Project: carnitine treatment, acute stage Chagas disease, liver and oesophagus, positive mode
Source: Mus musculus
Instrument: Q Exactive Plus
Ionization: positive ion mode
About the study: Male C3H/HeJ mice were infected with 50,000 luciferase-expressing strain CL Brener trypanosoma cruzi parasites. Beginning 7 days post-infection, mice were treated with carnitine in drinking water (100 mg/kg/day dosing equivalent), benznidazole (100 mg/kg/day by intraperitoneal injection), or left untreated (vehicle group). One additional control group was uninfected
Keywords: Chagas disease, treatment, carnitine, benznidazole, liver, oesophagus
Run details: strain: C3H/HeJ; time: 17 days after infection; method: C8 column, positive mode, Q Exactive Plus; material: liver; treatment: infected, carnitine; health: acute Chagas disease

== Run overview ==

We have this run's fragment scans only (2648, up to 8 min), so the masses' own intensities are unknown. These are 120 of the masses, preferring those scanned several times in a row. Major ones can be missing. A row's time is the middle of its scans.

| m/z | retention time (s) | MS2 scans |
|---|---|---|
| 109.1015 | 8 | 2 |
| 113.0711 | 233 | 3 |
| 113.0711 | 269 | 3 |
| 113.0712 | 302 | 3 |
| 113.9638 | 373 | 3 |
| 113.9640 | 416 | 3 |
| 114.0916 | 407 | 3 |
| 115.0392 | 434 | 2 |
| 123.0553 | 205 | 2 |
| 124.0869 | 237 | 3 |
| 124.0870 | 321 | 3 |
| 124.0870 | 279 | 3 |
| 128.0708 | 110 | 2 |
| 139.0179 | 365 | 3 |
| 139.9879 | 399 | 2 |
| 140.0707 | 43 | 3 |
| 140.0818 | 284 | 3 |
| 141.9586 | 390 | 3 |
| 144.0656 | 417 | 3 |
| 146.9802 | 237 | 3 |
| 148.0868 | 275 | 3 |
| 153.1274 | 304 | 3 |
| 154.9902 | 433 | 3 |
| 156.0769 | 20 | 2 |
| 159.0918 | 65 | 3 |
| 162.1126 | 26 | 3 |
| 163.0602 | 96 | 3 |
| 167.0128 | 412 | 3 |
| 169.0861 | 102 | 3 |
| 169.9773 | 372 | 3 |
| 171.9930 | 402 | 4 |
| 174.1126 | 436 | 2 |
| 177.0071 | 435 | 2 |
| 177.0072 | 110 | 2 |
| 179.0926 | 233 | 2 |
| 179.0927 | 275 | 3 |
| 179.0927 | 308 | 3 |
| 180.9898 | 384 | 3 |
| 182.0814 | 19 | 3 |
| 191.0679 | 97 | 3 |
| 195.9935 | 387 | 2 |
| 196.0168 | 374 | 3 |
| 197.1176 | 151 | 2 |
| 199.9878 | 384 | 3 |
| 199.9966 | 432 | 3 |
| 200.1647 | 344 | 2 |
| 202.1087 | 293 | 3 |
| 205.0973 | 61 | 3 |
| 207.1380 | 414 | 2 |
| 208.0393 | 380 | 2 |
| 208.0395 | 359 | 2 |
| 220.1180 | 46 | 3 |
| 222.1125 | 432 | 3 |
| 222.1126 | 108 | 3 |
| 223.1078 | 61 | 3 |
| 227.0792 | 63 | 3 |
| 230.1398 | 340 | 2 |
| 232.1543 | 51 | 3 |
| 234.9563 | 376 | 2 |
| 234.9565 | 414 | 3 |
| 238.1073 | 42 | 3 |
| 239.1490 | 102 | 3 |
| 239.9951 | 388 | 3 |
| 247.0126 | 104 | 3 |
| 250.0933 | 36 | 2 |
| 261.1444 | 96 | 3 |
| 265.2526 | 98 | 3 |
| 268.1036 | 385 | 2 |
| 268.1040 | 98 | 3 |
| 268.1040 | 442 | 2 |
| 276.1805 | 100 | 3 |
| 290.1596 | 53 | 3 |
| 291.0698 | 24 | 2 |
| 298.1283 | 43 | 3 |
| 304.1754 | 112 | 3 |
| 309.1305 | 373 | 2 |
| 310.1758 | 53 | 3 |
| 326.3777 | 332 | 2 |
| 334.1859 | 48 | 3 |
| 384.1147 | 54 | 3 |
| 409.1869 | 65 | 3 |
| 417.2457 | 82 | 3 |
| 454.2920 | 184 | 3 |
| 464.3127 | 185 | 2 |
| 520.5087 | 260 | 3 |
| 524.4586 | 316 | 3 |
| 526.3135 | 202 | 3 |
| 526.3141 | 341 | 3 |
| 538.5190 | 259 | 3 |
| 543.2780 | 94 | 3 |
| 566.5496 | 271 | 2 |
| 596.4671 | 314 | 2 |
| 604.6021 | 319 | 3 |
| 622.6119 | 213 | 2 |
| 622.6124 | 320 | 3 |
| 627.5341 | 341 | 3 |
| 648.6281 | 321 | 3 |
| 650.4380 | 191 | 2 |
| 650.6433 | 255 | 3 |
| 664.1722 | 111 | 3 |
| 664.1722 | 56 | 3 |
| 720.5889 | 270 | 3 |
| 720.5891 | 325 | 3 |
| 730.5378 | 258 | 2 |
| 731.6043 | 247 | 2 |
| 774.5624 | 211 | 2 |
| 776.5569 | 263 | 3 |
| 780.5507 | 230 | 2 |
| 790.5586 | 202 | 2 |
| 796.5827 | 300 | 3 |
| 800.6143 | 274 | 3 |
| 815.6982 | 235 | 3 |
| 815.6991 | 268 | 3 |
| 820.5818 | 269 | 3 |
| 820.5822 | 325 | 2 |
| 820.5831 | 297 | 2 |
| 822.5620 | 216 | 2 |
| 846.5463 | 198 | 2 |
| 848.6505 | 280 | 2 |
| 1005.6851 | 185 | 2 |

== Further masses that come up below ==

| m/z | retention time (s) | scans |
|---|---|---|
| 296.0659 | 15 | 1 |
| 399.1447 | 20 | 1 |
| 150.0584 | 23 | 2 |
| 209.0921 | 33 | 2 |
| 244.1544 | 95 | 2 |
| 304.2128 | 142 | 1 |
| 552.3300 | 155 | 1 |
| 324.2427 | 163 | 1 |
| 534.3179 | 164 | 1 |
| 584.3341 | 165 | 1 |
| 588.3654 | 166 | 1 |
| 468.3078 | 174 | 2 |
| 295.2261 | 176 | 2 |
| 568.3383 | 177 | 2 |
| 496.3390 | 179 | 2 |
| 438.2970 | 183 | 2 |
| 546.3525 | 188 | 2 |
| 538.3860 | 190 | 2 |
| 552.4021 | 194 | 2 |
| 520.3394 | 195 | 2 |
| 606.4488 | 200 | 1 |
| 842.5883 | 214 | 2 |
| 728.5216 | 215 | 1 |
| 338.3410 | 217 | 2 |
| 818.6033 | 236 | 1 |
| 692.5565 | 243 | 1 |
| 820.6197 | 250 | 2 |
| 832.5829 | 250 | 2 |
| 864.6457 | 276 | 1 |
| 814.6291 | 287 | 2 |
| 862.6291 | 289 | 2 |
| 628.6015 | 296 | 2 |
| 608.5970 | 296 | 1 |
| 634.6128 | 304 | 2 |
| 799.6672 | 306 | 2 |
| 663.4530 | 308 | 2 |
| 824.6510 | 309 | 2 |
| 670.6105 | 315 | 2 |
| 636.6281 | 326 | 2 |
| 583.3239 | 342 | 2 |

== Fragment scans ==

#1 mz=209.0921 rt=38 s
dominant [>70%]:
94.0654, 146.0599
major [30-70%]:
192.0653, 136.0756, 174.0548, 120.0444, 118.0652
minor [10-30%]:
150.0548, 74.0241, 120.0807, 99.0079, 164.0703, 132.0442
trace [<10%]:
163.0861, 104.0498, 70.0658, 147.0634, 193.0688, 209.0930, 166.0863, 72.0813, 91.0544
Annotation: [M+H]+ of Kynurenine (C10H12N2O3); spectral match. Nc1ccccc1C(=O)CC(N)C(=O)O. Belongs to Organic oxygen compounds > Organooxygen compounds.
Peak assignments:
- 74.0241: C2H4NO2+
- 94.0654: C6H8N+ from *c1ccccc1N
- 99.0079: C4H3O3+
- 104.0498: C7H6N+
- 118.0652: C8H8N+ loss of C2H5NO3
- 120.0444: C7H6NO+ from *C(=O)c1ccccc1N
- 132.0442: C8H6NO+ loss of C2H7NO2
- 136.0756: C8H10NO+ from *CC(=O)c1ccccc1N
- 146.0599: C9H8NO+ loss of CH5NO2
- 150.0548: C8H8NO2+ loss of C2H5NO
- 163.0861: C9H11N2O+ loss of CH2O2
- 164.0703: C9H10NO2+ loss of CH3NO
- 174.0548: C10H8NO2+ loss of H2O + NH3
- 192.0653: C10H10NO3+ loss of NH3
- 209.0930: C10H13N2O3+ precursor

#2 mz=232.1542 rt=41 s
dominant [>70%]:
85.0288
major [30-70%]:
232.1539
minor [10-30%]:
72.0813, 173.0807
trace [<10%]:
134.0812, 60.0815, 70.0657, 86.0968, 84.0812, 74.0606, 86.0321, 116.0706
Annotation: CAR 4:0, C11H21NO4, [M+H]+; acylcarnitine by its class-specific fragments.
Peak assignments:
- 60.0815: C3H10N+
- 70.0657: C4H8N+
- 72.0813: C4H10N+
- 74.0606: C3H8NO+
- 84.0812: C5H10N+
- 85.0288: C4H5O2+
- 86.0968: C5H12N+
- 134.0812: C5H12NO3+ loss of C6H10O
- 173.0807: C8H13O4+ loss of C3H9N
- 232.1539: C11H22NO4+ precursor

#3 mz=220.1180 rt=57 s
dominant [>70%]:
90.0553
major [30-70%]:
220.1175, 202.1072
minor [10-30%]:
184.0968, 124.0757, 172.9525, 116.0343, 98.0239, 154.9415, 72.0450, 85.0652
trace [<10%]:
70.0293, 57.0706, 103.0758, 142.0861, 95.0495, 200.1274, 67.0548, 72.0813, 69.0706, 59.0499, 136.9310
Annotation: C9H17NO5, seen as [M+H]+. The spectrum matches pantothenic acid, CC(C)(CO)C(O)C(=O)NCCC(=O)O (MSI level 2). Belongs to Organic oxygen compounds > Organooxygen compounds.
Peak assignments:
- 57.0706: C4H9+
- 59.0499: C3H7O+
- 67.0548: C5H7+
- 69.0706: C5H9+
- 70.0293: C3H4NO+
- 72.0450: C3H6NO+
- 85.0652: C5H9O+
- 90.0553: C3H8NO2+
- 95.0495: C6H7O+
- 98.0239: C4H4NO2+
- 103.0758: C5H11O2+ from *C(O)C(C)(C)CO
- 116.0343: C4H6NO3+ from *C(=O)NCCC(=O)O
- 124.0757: C7H10NO+
- 142.0861: C7H12NO2+ loss of C2H6O3
- 184.0968: C9H14NO3+ loss of 2 H2O
- 202.1072: C9H16NO4+ loss of H2O
- 220.1175: C9H18NO5+ precursor

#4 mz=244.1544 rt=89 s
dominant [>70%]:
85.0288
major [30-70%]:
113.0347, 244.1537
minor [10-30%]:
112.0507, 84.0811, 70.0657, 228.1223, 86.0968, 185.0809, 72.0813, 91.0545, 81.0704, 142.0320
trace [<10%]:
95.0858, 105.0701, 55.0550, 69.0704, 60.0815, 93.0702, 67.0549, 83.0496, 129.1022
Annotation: acylcarnitine; CAR 5:1; C12H21NO4; [M+H]+.
Peak assignments:
- 55.0550: C4H7+
- 60.0815: C3H10N+
- 67.0549: C5H7+
- 69.0704: C5H9+
- 70.0657: C4H8N+
- 72.0813: C4H10N+
- 81.0704: C6H9+
- 83.0496: C5H7O+
- 84.0811: C5H10N+
- 85.0288: C4H5O2+
- 86.0968: C5H12N+
- 91.0545: C7H7+
- 93.0702: C7H9+
- 95.0858: C7H11+
- 105.0701: C8H9+
- 185.0809: C9H13O4+ loss of C3H9N
- 244.1537: C12H22NO4+ precursor

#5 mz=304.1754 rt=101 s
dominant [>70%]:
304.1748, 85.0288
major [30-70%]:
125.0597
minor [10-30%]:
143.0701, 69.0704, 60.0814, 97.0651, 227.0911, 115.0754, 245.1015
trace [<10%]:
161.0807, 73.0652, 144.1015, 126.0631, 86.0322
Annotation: acylcarnitine; CAR 7:1;O2; C14H25NO6; [M+H]+.
Peak assignments:
- 60.0814: C3H10N+
- 69.0704: C5H9+
- 73.0652: C4H9O+
- 85.0288: C4H5O2+
- 97.0651: C6H9O+
- 115.0754: C6H11O2+
- 125.0597: C7H9O2+
- 143.0701: C7H11O3+
- 144.1015: C7H14NO2+
- 161.0807: C7H13O4+
- 227.0911: C11H15O5+
- 245.1015: C11H17O6+ loss of C3H9N
- 304.1748: C14H26NO6+ precursor

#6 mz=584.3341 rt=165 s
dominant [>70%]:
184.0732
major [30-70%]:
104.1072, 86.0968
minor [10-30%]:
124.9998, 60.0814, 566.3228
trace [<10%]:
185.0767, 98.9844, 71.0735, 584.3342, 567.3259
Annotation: Tentatively the lipid LPC 22:6;O (C30H50NO8P, [M+H]+). (p = 0.59).
Peak assignments:
- 60.0814: C3H10N+
- 86.0968: C5H12N+
- 98.9844: H4O4P+
- 104.1072: C5H14NO+
- 124.9998: C2H6O4P+
- 184.0732: C5H15NO4P+
- 566.3228: C30H49NO7P+ loss of H2O
- 584.3342: C30H51NO8P+ precursor

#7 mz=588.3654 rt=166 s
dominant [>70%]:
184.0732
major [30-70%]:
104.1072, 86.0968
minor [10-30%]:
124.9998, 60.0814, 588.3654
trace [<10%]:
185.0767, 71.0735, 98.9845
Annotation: [M+H]+ of PC 22:3, C30H54NO8P. (p = 0.95).
Peak assignments:
- 60.0814: C3H10N+
- 86.0968: C5H12N+
- 104.1072: C5H14NO+
- 124.9998: C2H6O4P+
- 184.0732: C5H15NO4P+
- 588.3654: C30H55NO8P+ precursor

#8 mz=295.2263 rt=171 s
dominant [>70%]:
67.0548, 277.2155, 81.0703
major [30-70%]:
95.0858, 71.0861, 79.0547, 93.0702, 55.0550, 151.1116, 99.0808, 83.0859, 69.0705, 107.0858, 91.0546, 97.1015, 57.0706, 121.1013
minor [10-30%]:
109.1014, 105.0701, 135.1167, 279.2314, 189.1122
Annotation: [M+H]+ of FA 18:3;O, C18H30O3; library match, given at the level the spectrum supports. Compound class: fatty acid.
Peak assignments:
- 55.0550: C4H7+
- 57.0706: C4H9+
- 67.0548: C5H7+
- 69.0705: C5H9+
- 71.0861: C5H11+
- 79.0547: C6H7+
- 81.0703: C6H9+
- 83.0859: C6H11+
- 91.0546: C7H7+
- 93.0702: C7H9+
- 95.0858: C7H11+
- 97.1015: C7H13+
- 99.0808: C6H11O+
- 105.0701: C8H9+
- 107.0858: C8H11+
- 109.1014: C8H13+
- 121.1013: C9H13+
- 135.1167: C10H15+
- 151.1116: C10H15O+
- 277.2155: C18H29O2+ loss of H2O

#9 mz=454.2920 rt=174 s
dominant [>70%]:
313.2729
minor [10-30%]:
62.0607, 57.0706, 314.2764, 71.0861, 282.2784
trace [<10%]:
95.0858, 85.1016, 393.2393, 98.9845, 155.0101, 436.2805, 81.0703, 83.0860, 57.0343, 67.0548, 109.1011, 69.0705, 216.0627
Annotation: Level 3: LPE 16:0 | C21H44NO7P | [M+H]+. The spectrum gives chain length, not branching or attachment site.
Peak assignments:
- 57.0343: C3H5O+
- 57.0706: C4H9+
- 62.0607: C2H8NO+
- 67.0548: C5H7+
- 71.0861: C5H11+
- 81.0703: C6H9+
- 83.0860: C6H11+
- 85.1016: C6H13+
- 95.0858: C7H11+
- 98.9845: H4O4P+
- 155.0101: C3H8O5P+
- 282.2784: C18H36NO+
- 313.2729: C19H37O3+
- 393.2393: C19H38O6P+ loss of C2H7NO

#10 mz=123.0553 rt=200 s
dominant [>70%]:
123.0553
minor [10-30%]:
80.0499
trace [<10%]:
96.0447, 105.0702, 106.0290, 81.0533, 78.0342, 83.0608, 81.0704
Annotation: [M+H]+ of C6H6N2O, probably Nicotinamide, NC(=O)c1cccnc1. (p = 0.89). Likely class: Pyridines and derivatives.
Chance of each structure for C6H6N2O [M+H]+:
- Nicotinamide, NC(=O)c1cccnc1: 0.89
- something else: 0.11
Peak assignments:
- 78.0342: C5H4N+ loss of CH3NO
- 80.0499: C5H6N+ loss of HNCO
- 96.0447: C5H6NO+ loss of HCN
- 106.0290: C6H4NO+ loss of NH3
- 123.0553: C6H7N2O+ precursor

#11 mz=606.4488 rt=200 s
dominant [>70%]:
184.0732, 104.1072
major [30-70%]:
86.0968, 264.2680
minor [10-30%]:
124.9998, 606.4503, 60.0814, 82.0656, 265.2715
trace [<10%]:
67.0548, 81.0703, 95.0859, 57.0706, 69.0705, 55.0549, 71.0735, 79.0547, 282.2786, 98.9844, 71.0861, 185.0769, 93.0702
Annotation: Lipid: LPC 24:1 (C32H64NO7P, [M+H]+).
Peak assignments:
- 55.0549: C4H7+
- 57.0706: C4H9+
- 60.0814: C3H10N+
- 67.0548: C5H7+
- 69.0705: C5H9+
- 71.0861: C5H11+
- 79.0547: C6H7+
- 81.0703: C6H9+
- 82.0656: C5H8N+
- 86.0968: C5H12N+
- 93.0702: C7H9+
- 95.0859: C7H11+
- 98.9844: H4O4P+
- 104.1072: C5H14NO+
- 124.9998: C2H6O4P+
- 184.0732: C5H15NO4P+
- 264.2680: C18H34N+
- 282.2786: C18H36NO+
- 606.4503: C32H65NO7P+ precursor

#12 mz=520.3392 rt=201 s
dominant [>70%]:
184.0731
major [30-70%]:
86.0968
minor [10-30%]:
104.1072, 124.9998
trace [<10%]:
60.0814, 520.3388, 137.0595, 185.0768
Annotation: Level 3: LPC 18:2 | C26H50NO7P | [M+H]+.
Peak assignments:
- 60.0814: C3H10N+
- 86.0968: C5H12N+
- 104.1072: C5H14NO+
- 124.9998: C2H6O4P+
- 137.0595: C8H9O2+
- 184.0731: C5H15NO4P+
- 520.3388: C26H51NO7P+ precursor

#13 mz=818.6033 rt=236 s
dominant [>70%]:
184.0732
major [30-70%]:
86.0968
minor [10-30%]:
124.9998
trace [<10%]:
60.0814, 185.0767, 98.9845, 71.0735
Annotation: [M+H]+ of PC O-40:7, C48H84NO7P (rule-based lipid annotation).
Peak assignments:
- 60.0814: C3H10N+
- 86.0968: C5H12N+
- 124.9998: C2H6O4P+
- 184.0732: C5H15NO4P+

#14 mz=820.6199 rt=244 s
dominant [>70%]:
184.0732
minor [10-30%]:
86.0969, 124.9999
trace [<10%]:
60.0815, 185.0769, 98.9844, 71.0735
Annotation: Lipid: PC O-40:6 (C48H86NO7P, [M+H]+).
Peak assignments:
- 60.0815: C3H10N+
- 86.0969: C5H12N+
- 124.9999: C2H6O4P+
- 184.0732: C5H15NO4P+

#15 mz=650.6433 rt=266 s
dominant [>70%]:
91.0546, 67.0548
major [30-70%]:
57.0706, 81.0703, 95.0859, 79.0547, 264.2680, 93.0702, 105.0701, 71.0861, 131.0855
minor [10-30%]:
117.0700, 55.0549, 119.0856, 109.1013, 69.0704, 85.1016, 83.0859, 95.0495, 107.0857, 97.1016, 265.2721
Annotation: Lipid: Cer 18:1;O2/24:0 (C42H83NO3, [M+H]+).
Peak assignments:
- 55.0549: C4H7+
- 57.0706: C4H9+
- 67.0548: C5H7+
- 69.0704: C5H9+
- 71.0861: C5H11+
- 79.0547: C6H7+
- 81.0703: C6H9+
- 83.0859: C6H11+
- 85.1016: C6H13+
- 91.0546: C7H7+
- 93.0702: C7H9+
- 95.0495: C6H7O+
- 95.0859: C7H11+
- 97.1016: C7H13+
- 105.0701: C8H9+
- 107.0857: C8H11+
- 109.1013: C8H13+
- 117.0700: C9H9+
- 119.0856: C9H11+
- 131.0855: C10H11+
- 264.2680: C18H34N+

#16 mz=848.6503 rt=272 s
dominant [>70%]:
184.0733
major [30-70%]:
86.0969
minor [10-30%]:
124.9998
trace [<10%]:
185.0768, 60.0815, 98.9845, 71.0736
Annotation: ether phosphatidylcholine; PC O-42:6; C50H90NO7P; [M+H]+.
Peak assignments:
- 60.0815: C3H10N+
- 86.0969: C5H12N+
- 124.9998: C2H6O4P+
- 184.0733: C5H15NO4P+

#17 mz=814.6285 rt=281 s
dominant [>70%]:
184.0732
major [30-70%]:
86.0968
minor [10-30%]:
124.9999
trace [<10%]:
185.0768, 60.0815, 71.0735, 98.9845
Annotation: Lipid: PC 38:2 (C46H88NO8P, [M+H]+).
Peak assignments:
- 60.0815: C3H10N+
- 86.0968: C5H12N+
- 124.9999: C2H6O4P+
- 184.0732: C5H15NO4P+

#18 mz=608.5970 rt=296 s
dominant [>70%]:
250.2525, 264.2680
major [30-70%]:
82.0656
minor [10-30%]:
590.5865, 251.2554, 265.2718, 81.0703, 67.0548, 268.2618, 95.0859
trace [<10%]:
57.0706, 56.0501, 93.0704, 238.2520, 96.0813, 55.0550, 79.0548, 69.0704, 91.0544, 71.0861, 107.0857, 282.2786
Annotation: Fragments are those of a ceramide. Mass fits Cer 39:1;O2, C39H77NO3, as [M+H]+.
Peak assignments:
- 55.0550: C4H7+
- 56.0501: C3H6N+
- 57.0706: C4H9+
- 67.0548: C5H7+
- 69.0704: C5H9+
- 71.0861: C5H11+
- 79.0548: C6H7+
- 81.0703: C6H9+
- 82.0656: C5H8N+
- 91.0544: C7H7+
- 93.0704: C7H9+
- 95.0859: C7H11+
- 96.0813: C6H10N+
- 107.0857: C8H11+
- 250.2525: C17H32N+
- 264.2680: C18H34N+
- 282.2786: C18H36NO+
- 590.5865: C39H76NO2+ loss of H2O

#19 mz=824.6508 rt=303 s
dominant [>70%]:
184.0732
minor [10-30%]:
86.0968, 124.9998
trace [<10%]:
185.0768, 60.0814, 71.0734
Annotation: Level 3: PC O-40:4 | C48H90NO7P | [M+H]+.
Peak assignments:
- 60.0814: C3H10N+
- 86.0968: C5H12N+
- 124.9998: C2H6O4P+
- 184.0732: C5H15NO4P+

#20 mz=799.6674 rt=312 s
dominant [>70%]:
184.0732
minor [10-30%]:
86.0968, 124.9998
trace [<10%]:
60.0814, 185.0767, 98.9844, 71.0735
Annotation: Lipid: SM 41:2;O2 (C46H91N2O6P, [M+H]+).
Peak assignments:
- 60.0814: C3H10N+
- 86.0968: C5H12N+
- 124.9998: C2H6O4P+
- 184.0732: C5H15NO4P+

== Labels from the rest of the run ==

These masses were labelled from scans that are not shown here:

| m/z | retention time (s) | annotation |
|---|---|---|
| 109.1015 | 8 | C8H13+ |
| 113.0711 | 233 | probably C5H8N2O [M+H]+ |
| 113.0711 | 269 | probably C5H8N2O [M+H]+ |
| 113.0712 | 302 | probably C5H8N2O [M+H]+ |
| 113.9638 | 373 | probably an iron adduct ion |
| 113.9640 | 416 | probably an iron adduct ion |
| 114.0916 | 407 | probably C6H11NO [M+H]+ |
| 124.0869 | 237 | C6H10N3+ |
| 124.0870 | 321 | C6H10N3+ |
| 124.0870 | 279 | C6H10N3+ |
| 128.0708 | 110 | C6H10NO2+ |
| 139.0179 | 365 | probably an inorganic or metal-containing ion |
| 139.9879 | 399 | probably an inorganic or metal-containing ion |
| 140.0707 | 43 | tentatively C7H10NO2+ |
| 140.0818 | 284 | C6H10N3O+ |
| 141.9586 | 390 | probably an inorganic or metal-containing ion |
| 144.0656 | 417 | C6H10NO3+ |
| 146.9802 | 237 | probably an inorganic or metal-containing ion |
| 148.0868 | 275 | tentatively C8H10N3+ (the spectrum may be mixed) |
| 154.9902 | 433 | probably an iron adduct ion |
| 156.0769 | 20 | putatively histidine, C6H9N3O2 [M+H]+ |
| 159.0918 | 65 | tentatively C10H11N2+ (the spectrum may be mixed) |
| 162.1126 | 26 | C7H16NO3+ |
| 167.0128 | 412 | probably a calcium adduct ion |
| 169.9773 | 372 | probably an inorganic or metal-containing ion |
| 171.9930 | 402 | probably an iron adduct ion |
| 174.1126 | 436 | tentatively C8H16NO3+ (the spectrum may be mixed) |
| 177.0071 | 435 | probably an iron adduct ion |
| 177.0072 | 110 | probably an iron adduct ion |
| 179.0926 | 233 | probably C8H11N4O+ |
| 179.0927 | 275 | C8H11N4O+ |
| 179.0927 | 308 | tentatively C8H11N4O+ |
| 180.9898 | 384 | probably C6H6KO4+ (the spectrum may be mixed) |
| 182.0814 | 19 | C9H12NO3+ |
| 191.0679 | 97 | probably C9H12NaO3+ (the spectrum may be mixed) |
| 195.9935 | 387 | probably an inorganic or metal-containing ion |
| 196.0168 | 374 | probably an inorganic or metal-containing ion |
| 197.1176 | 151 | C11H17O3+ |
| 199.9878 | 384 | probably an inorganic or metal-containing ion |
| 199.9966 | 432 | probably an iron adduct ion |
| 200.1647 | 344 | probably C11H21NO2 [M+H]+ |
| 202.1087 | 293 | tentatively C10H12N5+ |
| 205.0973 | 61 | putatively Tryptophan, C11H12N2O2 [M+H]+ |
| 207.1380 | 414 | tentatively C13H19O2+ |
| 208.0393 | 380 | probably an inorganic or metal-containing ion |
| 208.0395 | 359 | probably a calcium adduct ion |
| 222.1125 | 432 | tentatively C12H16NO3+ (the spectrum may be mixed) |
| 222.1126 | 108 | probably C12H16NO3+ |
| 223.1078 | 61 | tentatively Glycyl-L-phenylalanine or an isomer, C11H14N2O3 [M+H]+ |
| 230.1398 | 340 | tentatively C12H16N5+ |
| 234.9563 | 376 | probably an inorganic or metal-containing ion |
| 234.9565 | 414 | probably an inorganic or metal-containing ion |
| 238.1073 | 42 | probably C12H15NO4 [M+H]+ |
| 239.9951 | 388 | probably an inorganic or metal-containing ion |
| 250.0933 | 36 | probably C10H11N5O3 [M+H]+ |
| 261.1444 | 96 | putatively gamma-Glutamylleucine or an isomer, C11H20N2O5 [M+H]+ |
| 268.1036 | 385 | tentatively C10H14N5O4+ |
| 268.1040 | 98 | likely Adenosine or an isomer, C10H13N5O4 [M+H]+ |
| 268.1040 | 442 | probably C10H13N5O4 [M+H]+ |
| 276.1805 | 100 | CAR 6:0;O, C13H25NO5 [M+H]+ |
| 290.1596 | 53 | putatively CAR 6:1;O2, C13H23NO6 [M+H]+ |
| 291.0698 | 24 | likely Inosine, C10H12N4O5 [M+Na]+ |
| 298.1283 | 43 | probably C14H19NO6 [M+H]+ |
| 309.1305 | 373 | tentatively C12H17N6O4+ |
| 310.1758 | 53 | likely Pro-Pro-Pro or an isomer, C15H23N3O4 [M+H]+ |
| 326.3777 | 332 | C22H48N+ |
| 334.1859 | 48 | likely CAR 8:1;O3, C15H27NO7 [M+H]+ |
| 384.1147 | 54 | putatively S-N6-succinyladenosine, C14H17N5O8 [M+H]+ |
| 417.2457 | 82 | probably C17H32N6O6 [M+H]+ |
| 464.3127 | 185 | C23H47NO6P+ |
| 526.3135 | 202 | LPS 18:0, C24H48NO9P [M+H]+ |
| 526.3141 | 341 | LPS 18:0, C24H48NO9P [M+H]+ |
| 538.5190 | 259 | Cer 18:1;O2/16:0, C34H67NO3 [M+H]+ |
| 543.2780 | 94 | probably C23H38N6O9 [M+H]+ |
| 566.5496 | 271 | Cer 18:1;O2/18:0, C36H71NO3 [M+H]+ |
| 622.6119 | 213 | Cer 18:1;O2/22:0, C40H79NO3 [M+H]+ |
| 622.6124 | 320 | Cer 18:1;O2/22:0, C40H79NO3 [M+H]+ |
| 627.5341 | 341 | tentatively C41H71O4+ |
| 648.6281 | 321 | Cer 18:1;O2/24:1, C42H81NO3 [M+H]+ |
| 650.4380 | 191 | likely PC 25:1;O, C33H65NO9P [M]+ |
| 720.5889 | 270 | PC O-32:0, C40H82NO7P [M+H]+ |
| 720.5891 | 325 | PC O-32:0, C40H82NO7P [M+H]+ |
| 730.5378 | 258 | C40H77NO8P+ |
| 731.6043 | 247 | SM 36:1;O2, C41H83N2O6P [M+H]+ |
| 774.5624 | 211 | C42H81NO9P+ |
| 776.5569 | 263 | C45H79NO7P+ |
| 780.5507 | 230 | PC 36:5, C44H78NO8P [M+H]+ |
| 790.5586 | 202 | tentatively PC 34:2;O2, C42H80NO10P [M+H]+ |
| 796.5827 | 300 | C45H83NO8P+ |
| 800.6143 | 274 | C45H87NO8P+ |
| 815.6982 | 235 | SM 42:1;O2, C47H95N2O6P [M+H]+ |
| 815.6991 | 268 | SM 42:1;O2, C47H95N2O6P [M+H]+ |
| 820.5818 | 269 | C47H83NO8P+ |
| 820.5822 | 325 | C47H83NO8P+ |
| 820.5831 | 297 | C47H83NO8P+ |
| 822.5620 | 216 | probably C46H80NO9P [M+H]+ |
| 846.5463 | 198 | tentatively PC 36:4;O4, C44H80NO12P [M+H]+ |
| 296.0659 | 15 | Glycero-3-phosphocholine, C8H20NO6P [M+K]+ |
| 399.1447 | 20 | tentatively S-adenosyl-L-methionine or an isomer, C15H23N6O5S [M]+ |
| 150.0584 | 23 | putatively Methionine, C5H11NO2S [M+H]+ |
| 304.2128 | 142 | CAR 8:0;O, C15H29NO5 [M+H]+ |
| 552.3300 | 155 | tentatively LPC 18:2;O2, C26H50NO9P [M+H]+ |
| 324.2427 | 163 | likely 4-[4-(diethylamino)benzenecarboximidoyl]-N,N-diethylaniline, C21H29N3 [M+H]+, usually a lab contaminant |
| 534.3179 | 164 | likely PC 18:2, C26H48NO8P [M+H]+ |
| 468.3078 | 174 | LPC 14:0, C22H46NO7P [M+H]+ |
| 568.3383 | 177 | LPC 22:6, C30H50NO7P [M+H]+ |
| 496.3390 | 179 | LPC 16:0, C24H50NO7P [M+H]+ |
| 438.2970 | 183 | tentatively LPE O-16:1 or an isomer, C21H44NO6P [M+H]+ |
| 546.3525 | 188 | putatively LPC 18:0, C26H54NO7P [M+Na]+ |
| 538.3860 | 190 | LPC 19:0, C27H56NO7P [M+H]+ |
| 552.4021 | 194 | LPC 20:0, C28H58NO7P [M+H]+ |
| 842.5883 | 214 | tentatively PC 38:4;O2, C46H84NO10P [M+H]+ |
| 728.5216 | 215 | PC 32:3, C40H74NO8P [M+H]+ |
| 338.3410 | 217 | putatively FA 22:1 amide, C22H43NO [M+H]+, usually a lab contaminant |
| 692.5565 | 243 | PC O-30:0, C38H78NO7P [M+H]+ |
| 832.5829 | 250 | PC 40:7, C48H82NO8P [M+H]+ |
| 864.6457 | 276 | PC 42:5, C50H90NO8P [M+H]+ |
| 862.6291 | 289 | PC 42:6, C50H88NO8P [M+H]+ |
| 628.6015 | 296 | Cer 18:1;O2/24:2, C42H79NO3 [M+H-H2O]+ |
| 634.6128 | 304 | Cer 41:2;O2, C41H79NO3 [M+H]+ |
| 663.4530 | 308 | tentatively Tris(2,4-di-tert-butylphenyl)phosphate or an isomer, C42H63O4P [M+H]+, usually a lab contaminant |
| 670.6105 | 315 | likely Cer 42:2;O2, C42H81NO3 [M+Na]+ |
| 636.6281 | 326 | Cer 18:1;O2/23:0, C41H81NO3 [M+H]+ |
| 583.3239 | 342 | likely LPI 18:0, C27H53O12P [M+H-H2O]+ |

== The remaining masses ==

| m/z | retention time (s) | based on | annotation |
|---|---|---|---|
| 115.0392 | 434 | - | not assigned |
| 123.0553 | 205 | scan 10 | likely Nicotinamide, C6H6N2O [M+H]+ |
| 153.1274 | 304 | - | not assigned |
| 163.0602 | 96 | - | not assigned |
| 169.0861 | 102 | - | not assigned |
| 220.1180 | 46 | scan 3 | putatively pantothenic acid, C9H17NO5 [M+H]+ |
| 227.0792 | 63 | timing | probably [M+Na]+ of the molecule that gives 205.0973 (putatively Tryptophan) |
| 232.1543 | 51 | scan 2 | CAR 4:0, C11H21NO4 [M+H]+ |
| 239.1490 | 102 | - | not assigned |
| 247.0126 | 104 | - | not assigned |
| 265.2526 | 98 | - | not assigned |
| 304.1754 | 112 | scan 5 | CAR 7:1;O2, C14H25NO6 [M+H]+ |
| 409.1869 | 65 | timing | probably [2M+H]+ of the molecule that gives 205.0973 (putatively Tryptophan) |
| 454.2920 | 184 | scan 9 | LPE 16:0, C21H44NO7P [M+H]+ |
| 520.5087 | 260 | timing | probably [M+H-H2O]+ of the molecule that gives 538.5190 (Cer 18:1;O2/16:0) |
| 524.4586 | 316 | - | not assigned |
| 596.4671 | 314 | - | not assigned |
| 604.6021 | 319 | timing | probably [M+H-H2O]+ of the molecule that gives 622.6124 (Cer 18:1;O2/22:0) |
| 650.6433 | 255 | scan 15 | Cer 18:1;O2/24:0, C42H83NO3 [M+H]+ |
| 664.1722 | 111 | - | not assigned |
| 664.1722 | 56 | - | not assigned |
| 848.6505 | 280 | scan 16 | PC O-42:6, C50H90NO7P [M+H]+ |
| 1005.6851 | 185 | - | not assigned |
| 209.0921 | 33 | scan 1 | putatively Kynurenine, C10H12N2O3 [M+H]+ |
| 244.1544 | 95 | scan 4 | CAR 5:1, C12H21NO4 [M+H]+ |
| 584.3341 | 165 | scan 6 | tentatively LPC 22:6;O, C30H50NO8P [M+H]+ |
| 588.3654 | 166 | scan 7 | PC 22:3, C30H54NO8P [M+H]+ |
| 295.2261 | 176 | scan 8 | putatively FA 18:3;O, C18H30O3 [M+H]+ |
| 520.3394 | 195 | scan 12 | LPC 18:2, C26H50NO7P [M+H]+ |
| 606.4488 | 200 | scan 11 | LPC 24:1, C32H64NO7P [M+H]+ |
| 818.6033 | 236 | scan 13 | PC O-40:7, C48H84NO7P [M+H]+ |
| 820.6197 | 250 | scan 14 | PC O-40:6, C48H86NO7P [M+H]+ |
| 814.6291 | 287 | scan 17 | PC 38:2, C46H88NO8P [M+H]+ |
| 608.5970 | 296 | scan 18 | Cer 39:1;O2, C39H77NO3 [M+H]+ |
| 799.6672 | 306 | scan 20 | SM 41:2;O2, C46H91N2O6P [M+H]+ |
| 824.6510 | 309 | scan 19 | PC O-40:4, C48H90NO7P [M+H]+ |

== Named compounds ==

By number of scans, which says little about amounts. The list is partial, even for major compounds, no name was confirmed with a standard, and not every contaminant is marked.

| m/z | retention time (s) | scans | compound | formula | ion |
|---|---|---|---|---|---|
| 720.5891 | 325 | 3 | PC O-32:0 | C40H82NO7P | [M+H]+ |
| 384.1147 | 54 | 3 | putatively S-N6-succinyladenosine | C14H17N5O8 | [M+H]+ |
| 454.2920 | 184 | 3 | LPE 16:0 | C21H44NO7P | [M+H]+ |
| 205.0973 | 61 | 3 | putatively Tryptophan | C11H12N2O2 | [M+H]+ |
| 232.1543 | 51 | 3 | CAR 4:0 | C11H21NO4 | [M+H]+ |
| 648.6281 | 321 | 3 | Cer 18:1;O2/24:1 | C42H81NO3 | [M+H]+ |
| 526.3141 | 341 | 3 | LPS 18:0 | C24H48NO9P | [M+H]+ |
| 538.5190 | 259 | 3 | Cer 18:1;O2/16:0 | C34H67NO3 | [M+H]+ |
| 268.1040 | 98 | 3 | likely Adenosine or an isomer | C10H13N5O4 | [M+H]+ |
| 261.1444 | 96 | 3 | putatively gamma-Glutamylleucine or an isomer | C11H20N2O5 | [M+H]+ |
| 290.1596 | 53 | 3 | putatively CAR 6:1;O2 | C13H23NO6 | [M+H]+ |
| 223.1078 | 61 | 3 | tentatively Glycyl-L-phenylalanine or an isomer | C11H14N2O3 | [M+H]+ |
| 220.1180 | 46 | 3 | putatively pantothenic acid | C9H17NO5 | [M+H]+ |
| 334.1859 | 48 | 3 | likely CAR 8:1;O3 | C15H27NO7 | [M+H]+ |
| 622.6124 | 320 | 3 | Cer 18:1;O2/22:0 | C40H79NO3 | [M+H]+ |
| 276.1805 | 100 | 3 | CAR 6:0;O | C13H25NO5 | [M+H]+ |
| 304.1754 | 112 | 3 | CAR 7:1;O2 | C14H25NO6 | [M+H]+ |
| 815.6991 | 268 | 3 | SM 42:1;O2 | C47H95N2O6P | [M+H]+ |
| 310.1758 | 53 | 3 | likely Pro-Pro-Pro or an isomer | C15H23N3O4 | [M+H]+ |
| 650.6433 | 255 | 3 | Cer 18:1;O2/24:0 | C42H83NO3 | [M+H]+ |
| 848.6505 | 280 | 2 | PC O-42:6 | C50H90NO7P | [M+H]+ |
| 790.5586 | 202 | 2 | tentatively PC 34:2;O2 | C42H80NO10P | [M+H]+ |
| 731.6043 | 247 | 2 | SM 36:1;O2 | C41H83N2O6P | [M+H]+ |
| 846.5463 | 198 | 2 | tentatively PC 36:4;O4 | C44H80NO12P | [M+H]+ |
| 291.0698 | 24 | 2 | likely Inosine | C10H12N4O5 | [M+Na]+ |
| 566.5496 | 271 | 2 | Cer 18:1;O2/18:0 | C36H71NO3 | [M+H]+ |
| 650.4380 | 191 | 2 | likely PC 25:1;O | C33H65NO9P | [M]+ |
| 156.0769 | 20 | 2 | putatively histidine | C6H9N3O2 | [M+H]+ |
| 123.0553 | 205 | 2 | likely Nicotinamide | C6H6N2O | [M+H]+ |
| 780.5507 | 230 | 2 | PC 36:5 | C44H78NO8P | [M+H]+ |
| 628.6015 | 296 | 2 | Cer 18:1;O2/24:2 | C42H79NO3 | [M+H-H2O]+ |
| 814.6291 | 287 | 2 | PC 38:2 | C46H88NO8P | [M+H]+ |
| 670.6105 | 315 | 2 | likely Cer 42:2;O2 | C42H81NO3 | [M+Na]+ |
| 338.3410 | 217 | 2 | putatively FA 22:1 amide, usually a lab contaminant | C22H43NO | [M+H]+ |
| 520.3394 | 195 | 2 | LPC 18:2 | C26H50NO7P | [M+H]+ |
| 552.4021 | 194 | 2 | LPC 20:0 | C28H58NO7P | [M+H]+ |
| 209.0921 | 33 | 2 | putatively Kynurenine | C10H12N2O3 | [M+H]+ |
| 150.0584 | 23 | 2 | putatively Methionine | C5H11NO2S | [M+H]+ |
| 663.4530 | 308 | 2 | tentatively Tris(2,4-di-tert-butylphenyl)phosphate or an isomer, usually a lab contaminant | C42H63O4P | [M+H]+ |
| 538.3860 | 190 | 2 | LPC 19:0 | C27H56NO7P | [M+H]+ |
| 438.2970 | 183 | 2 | tentatively LPE O-16:1 or an isomer | C21H44NO6P | [M+H]+ |
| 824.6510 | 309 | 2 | PC O-40:4 | C48H90NO7P | [M+H]+ |
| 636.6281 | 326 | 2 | Cer 18:1;O2/23:0 | C41H81NO3 | [M+H]+ |
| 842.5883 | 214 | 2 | tentatively PC 38:4;O2 | C46H84NO10P | [M+H]+ |
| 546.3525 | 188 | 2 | putatively LPC 18:0 | C26H54NO7P | [M+Na]+ |
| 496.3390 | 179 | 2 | LPC 16:0 | C24H50NO7P | [M+H]+ |
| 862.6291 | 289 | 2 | PC 42:6 | C50H88NO8P | [M+H]+ |
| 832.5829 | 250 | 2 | PC 40:7 | C48H82NO8P | [M+H]+ |
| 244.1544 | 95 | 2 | CAR 5:1 | C12H21NO4 | [M+H]+ |
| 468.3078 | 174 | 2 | LPC 14:0 | C22H46NO7P | [M+H]+ |
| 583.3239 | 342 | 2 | likely LPI 18:0 | C27H53O12P | [M+H-H2O]+ |
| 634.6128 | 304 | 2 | Cer 41:2;O2 | C41H79NO3 | [M+H]+ |
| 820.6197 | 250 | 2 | PC O-40:6 | C48H86NO7P | [M+H]+ |
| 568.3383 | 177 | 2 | LPC 22:6 | C30H50NO7P | [M+H]+ |
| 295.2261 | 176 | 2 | putatively FA 18:3;O | C18H30O3 | [M+H]+ |
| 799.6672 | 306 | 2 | SM 41:2;O2 | C46H91N2O6P | [M+H]+ |
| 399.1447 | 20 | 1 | tentatively S-adenosyl-L-methionine or an isomer | C15H23N6O5S | [M]+ |
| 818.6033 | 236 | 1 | PC O-40:7 | C48H84NO7P | [M+H]+ |
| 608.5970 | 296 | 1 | Cer 39:1;O2 | C39H77NO3 | [M+H]+ |
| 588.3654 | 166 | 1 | PC 22:3 | C30H54NO8P | [M+H]+ |
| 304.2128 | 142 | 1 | CAR 8:0;O | C15H29NO5 | [M+H]+ |
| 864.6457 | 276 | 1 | PC 42:5 | C50H90NO8P | [M+H]+ |
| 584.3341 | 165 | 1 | tentatively LPC 22:6;O | C30H50NO8P | [M+H]+ |
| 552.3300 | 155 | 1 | tentatively LPC 18:2;O2 | C26H50NO9P | [M+H]+ |
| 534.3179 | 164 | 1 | likely PC 18:2 | C26H48NO8P | [M+H]+ |
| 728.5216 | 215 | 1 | PC 32:3 | C40H74NO8P | [M+H]+ |
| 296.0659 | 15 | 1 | Glycero-3-phosphocholine | C8H20NO6P | [M+K]+ |
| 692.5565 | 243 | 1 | PC O-30:0 | C38H78NO7P | [M+H]+ |
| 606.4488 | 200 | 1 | LPC 24:1 | C32H64NO7P | [M+H]+ |
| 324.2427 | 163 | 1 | likely 4-[4-(diethylamino)benzenecarboximidoyl]-N,N-diethylaniline, usually a lab contaminant | C21H29N3 | [M+H]+ |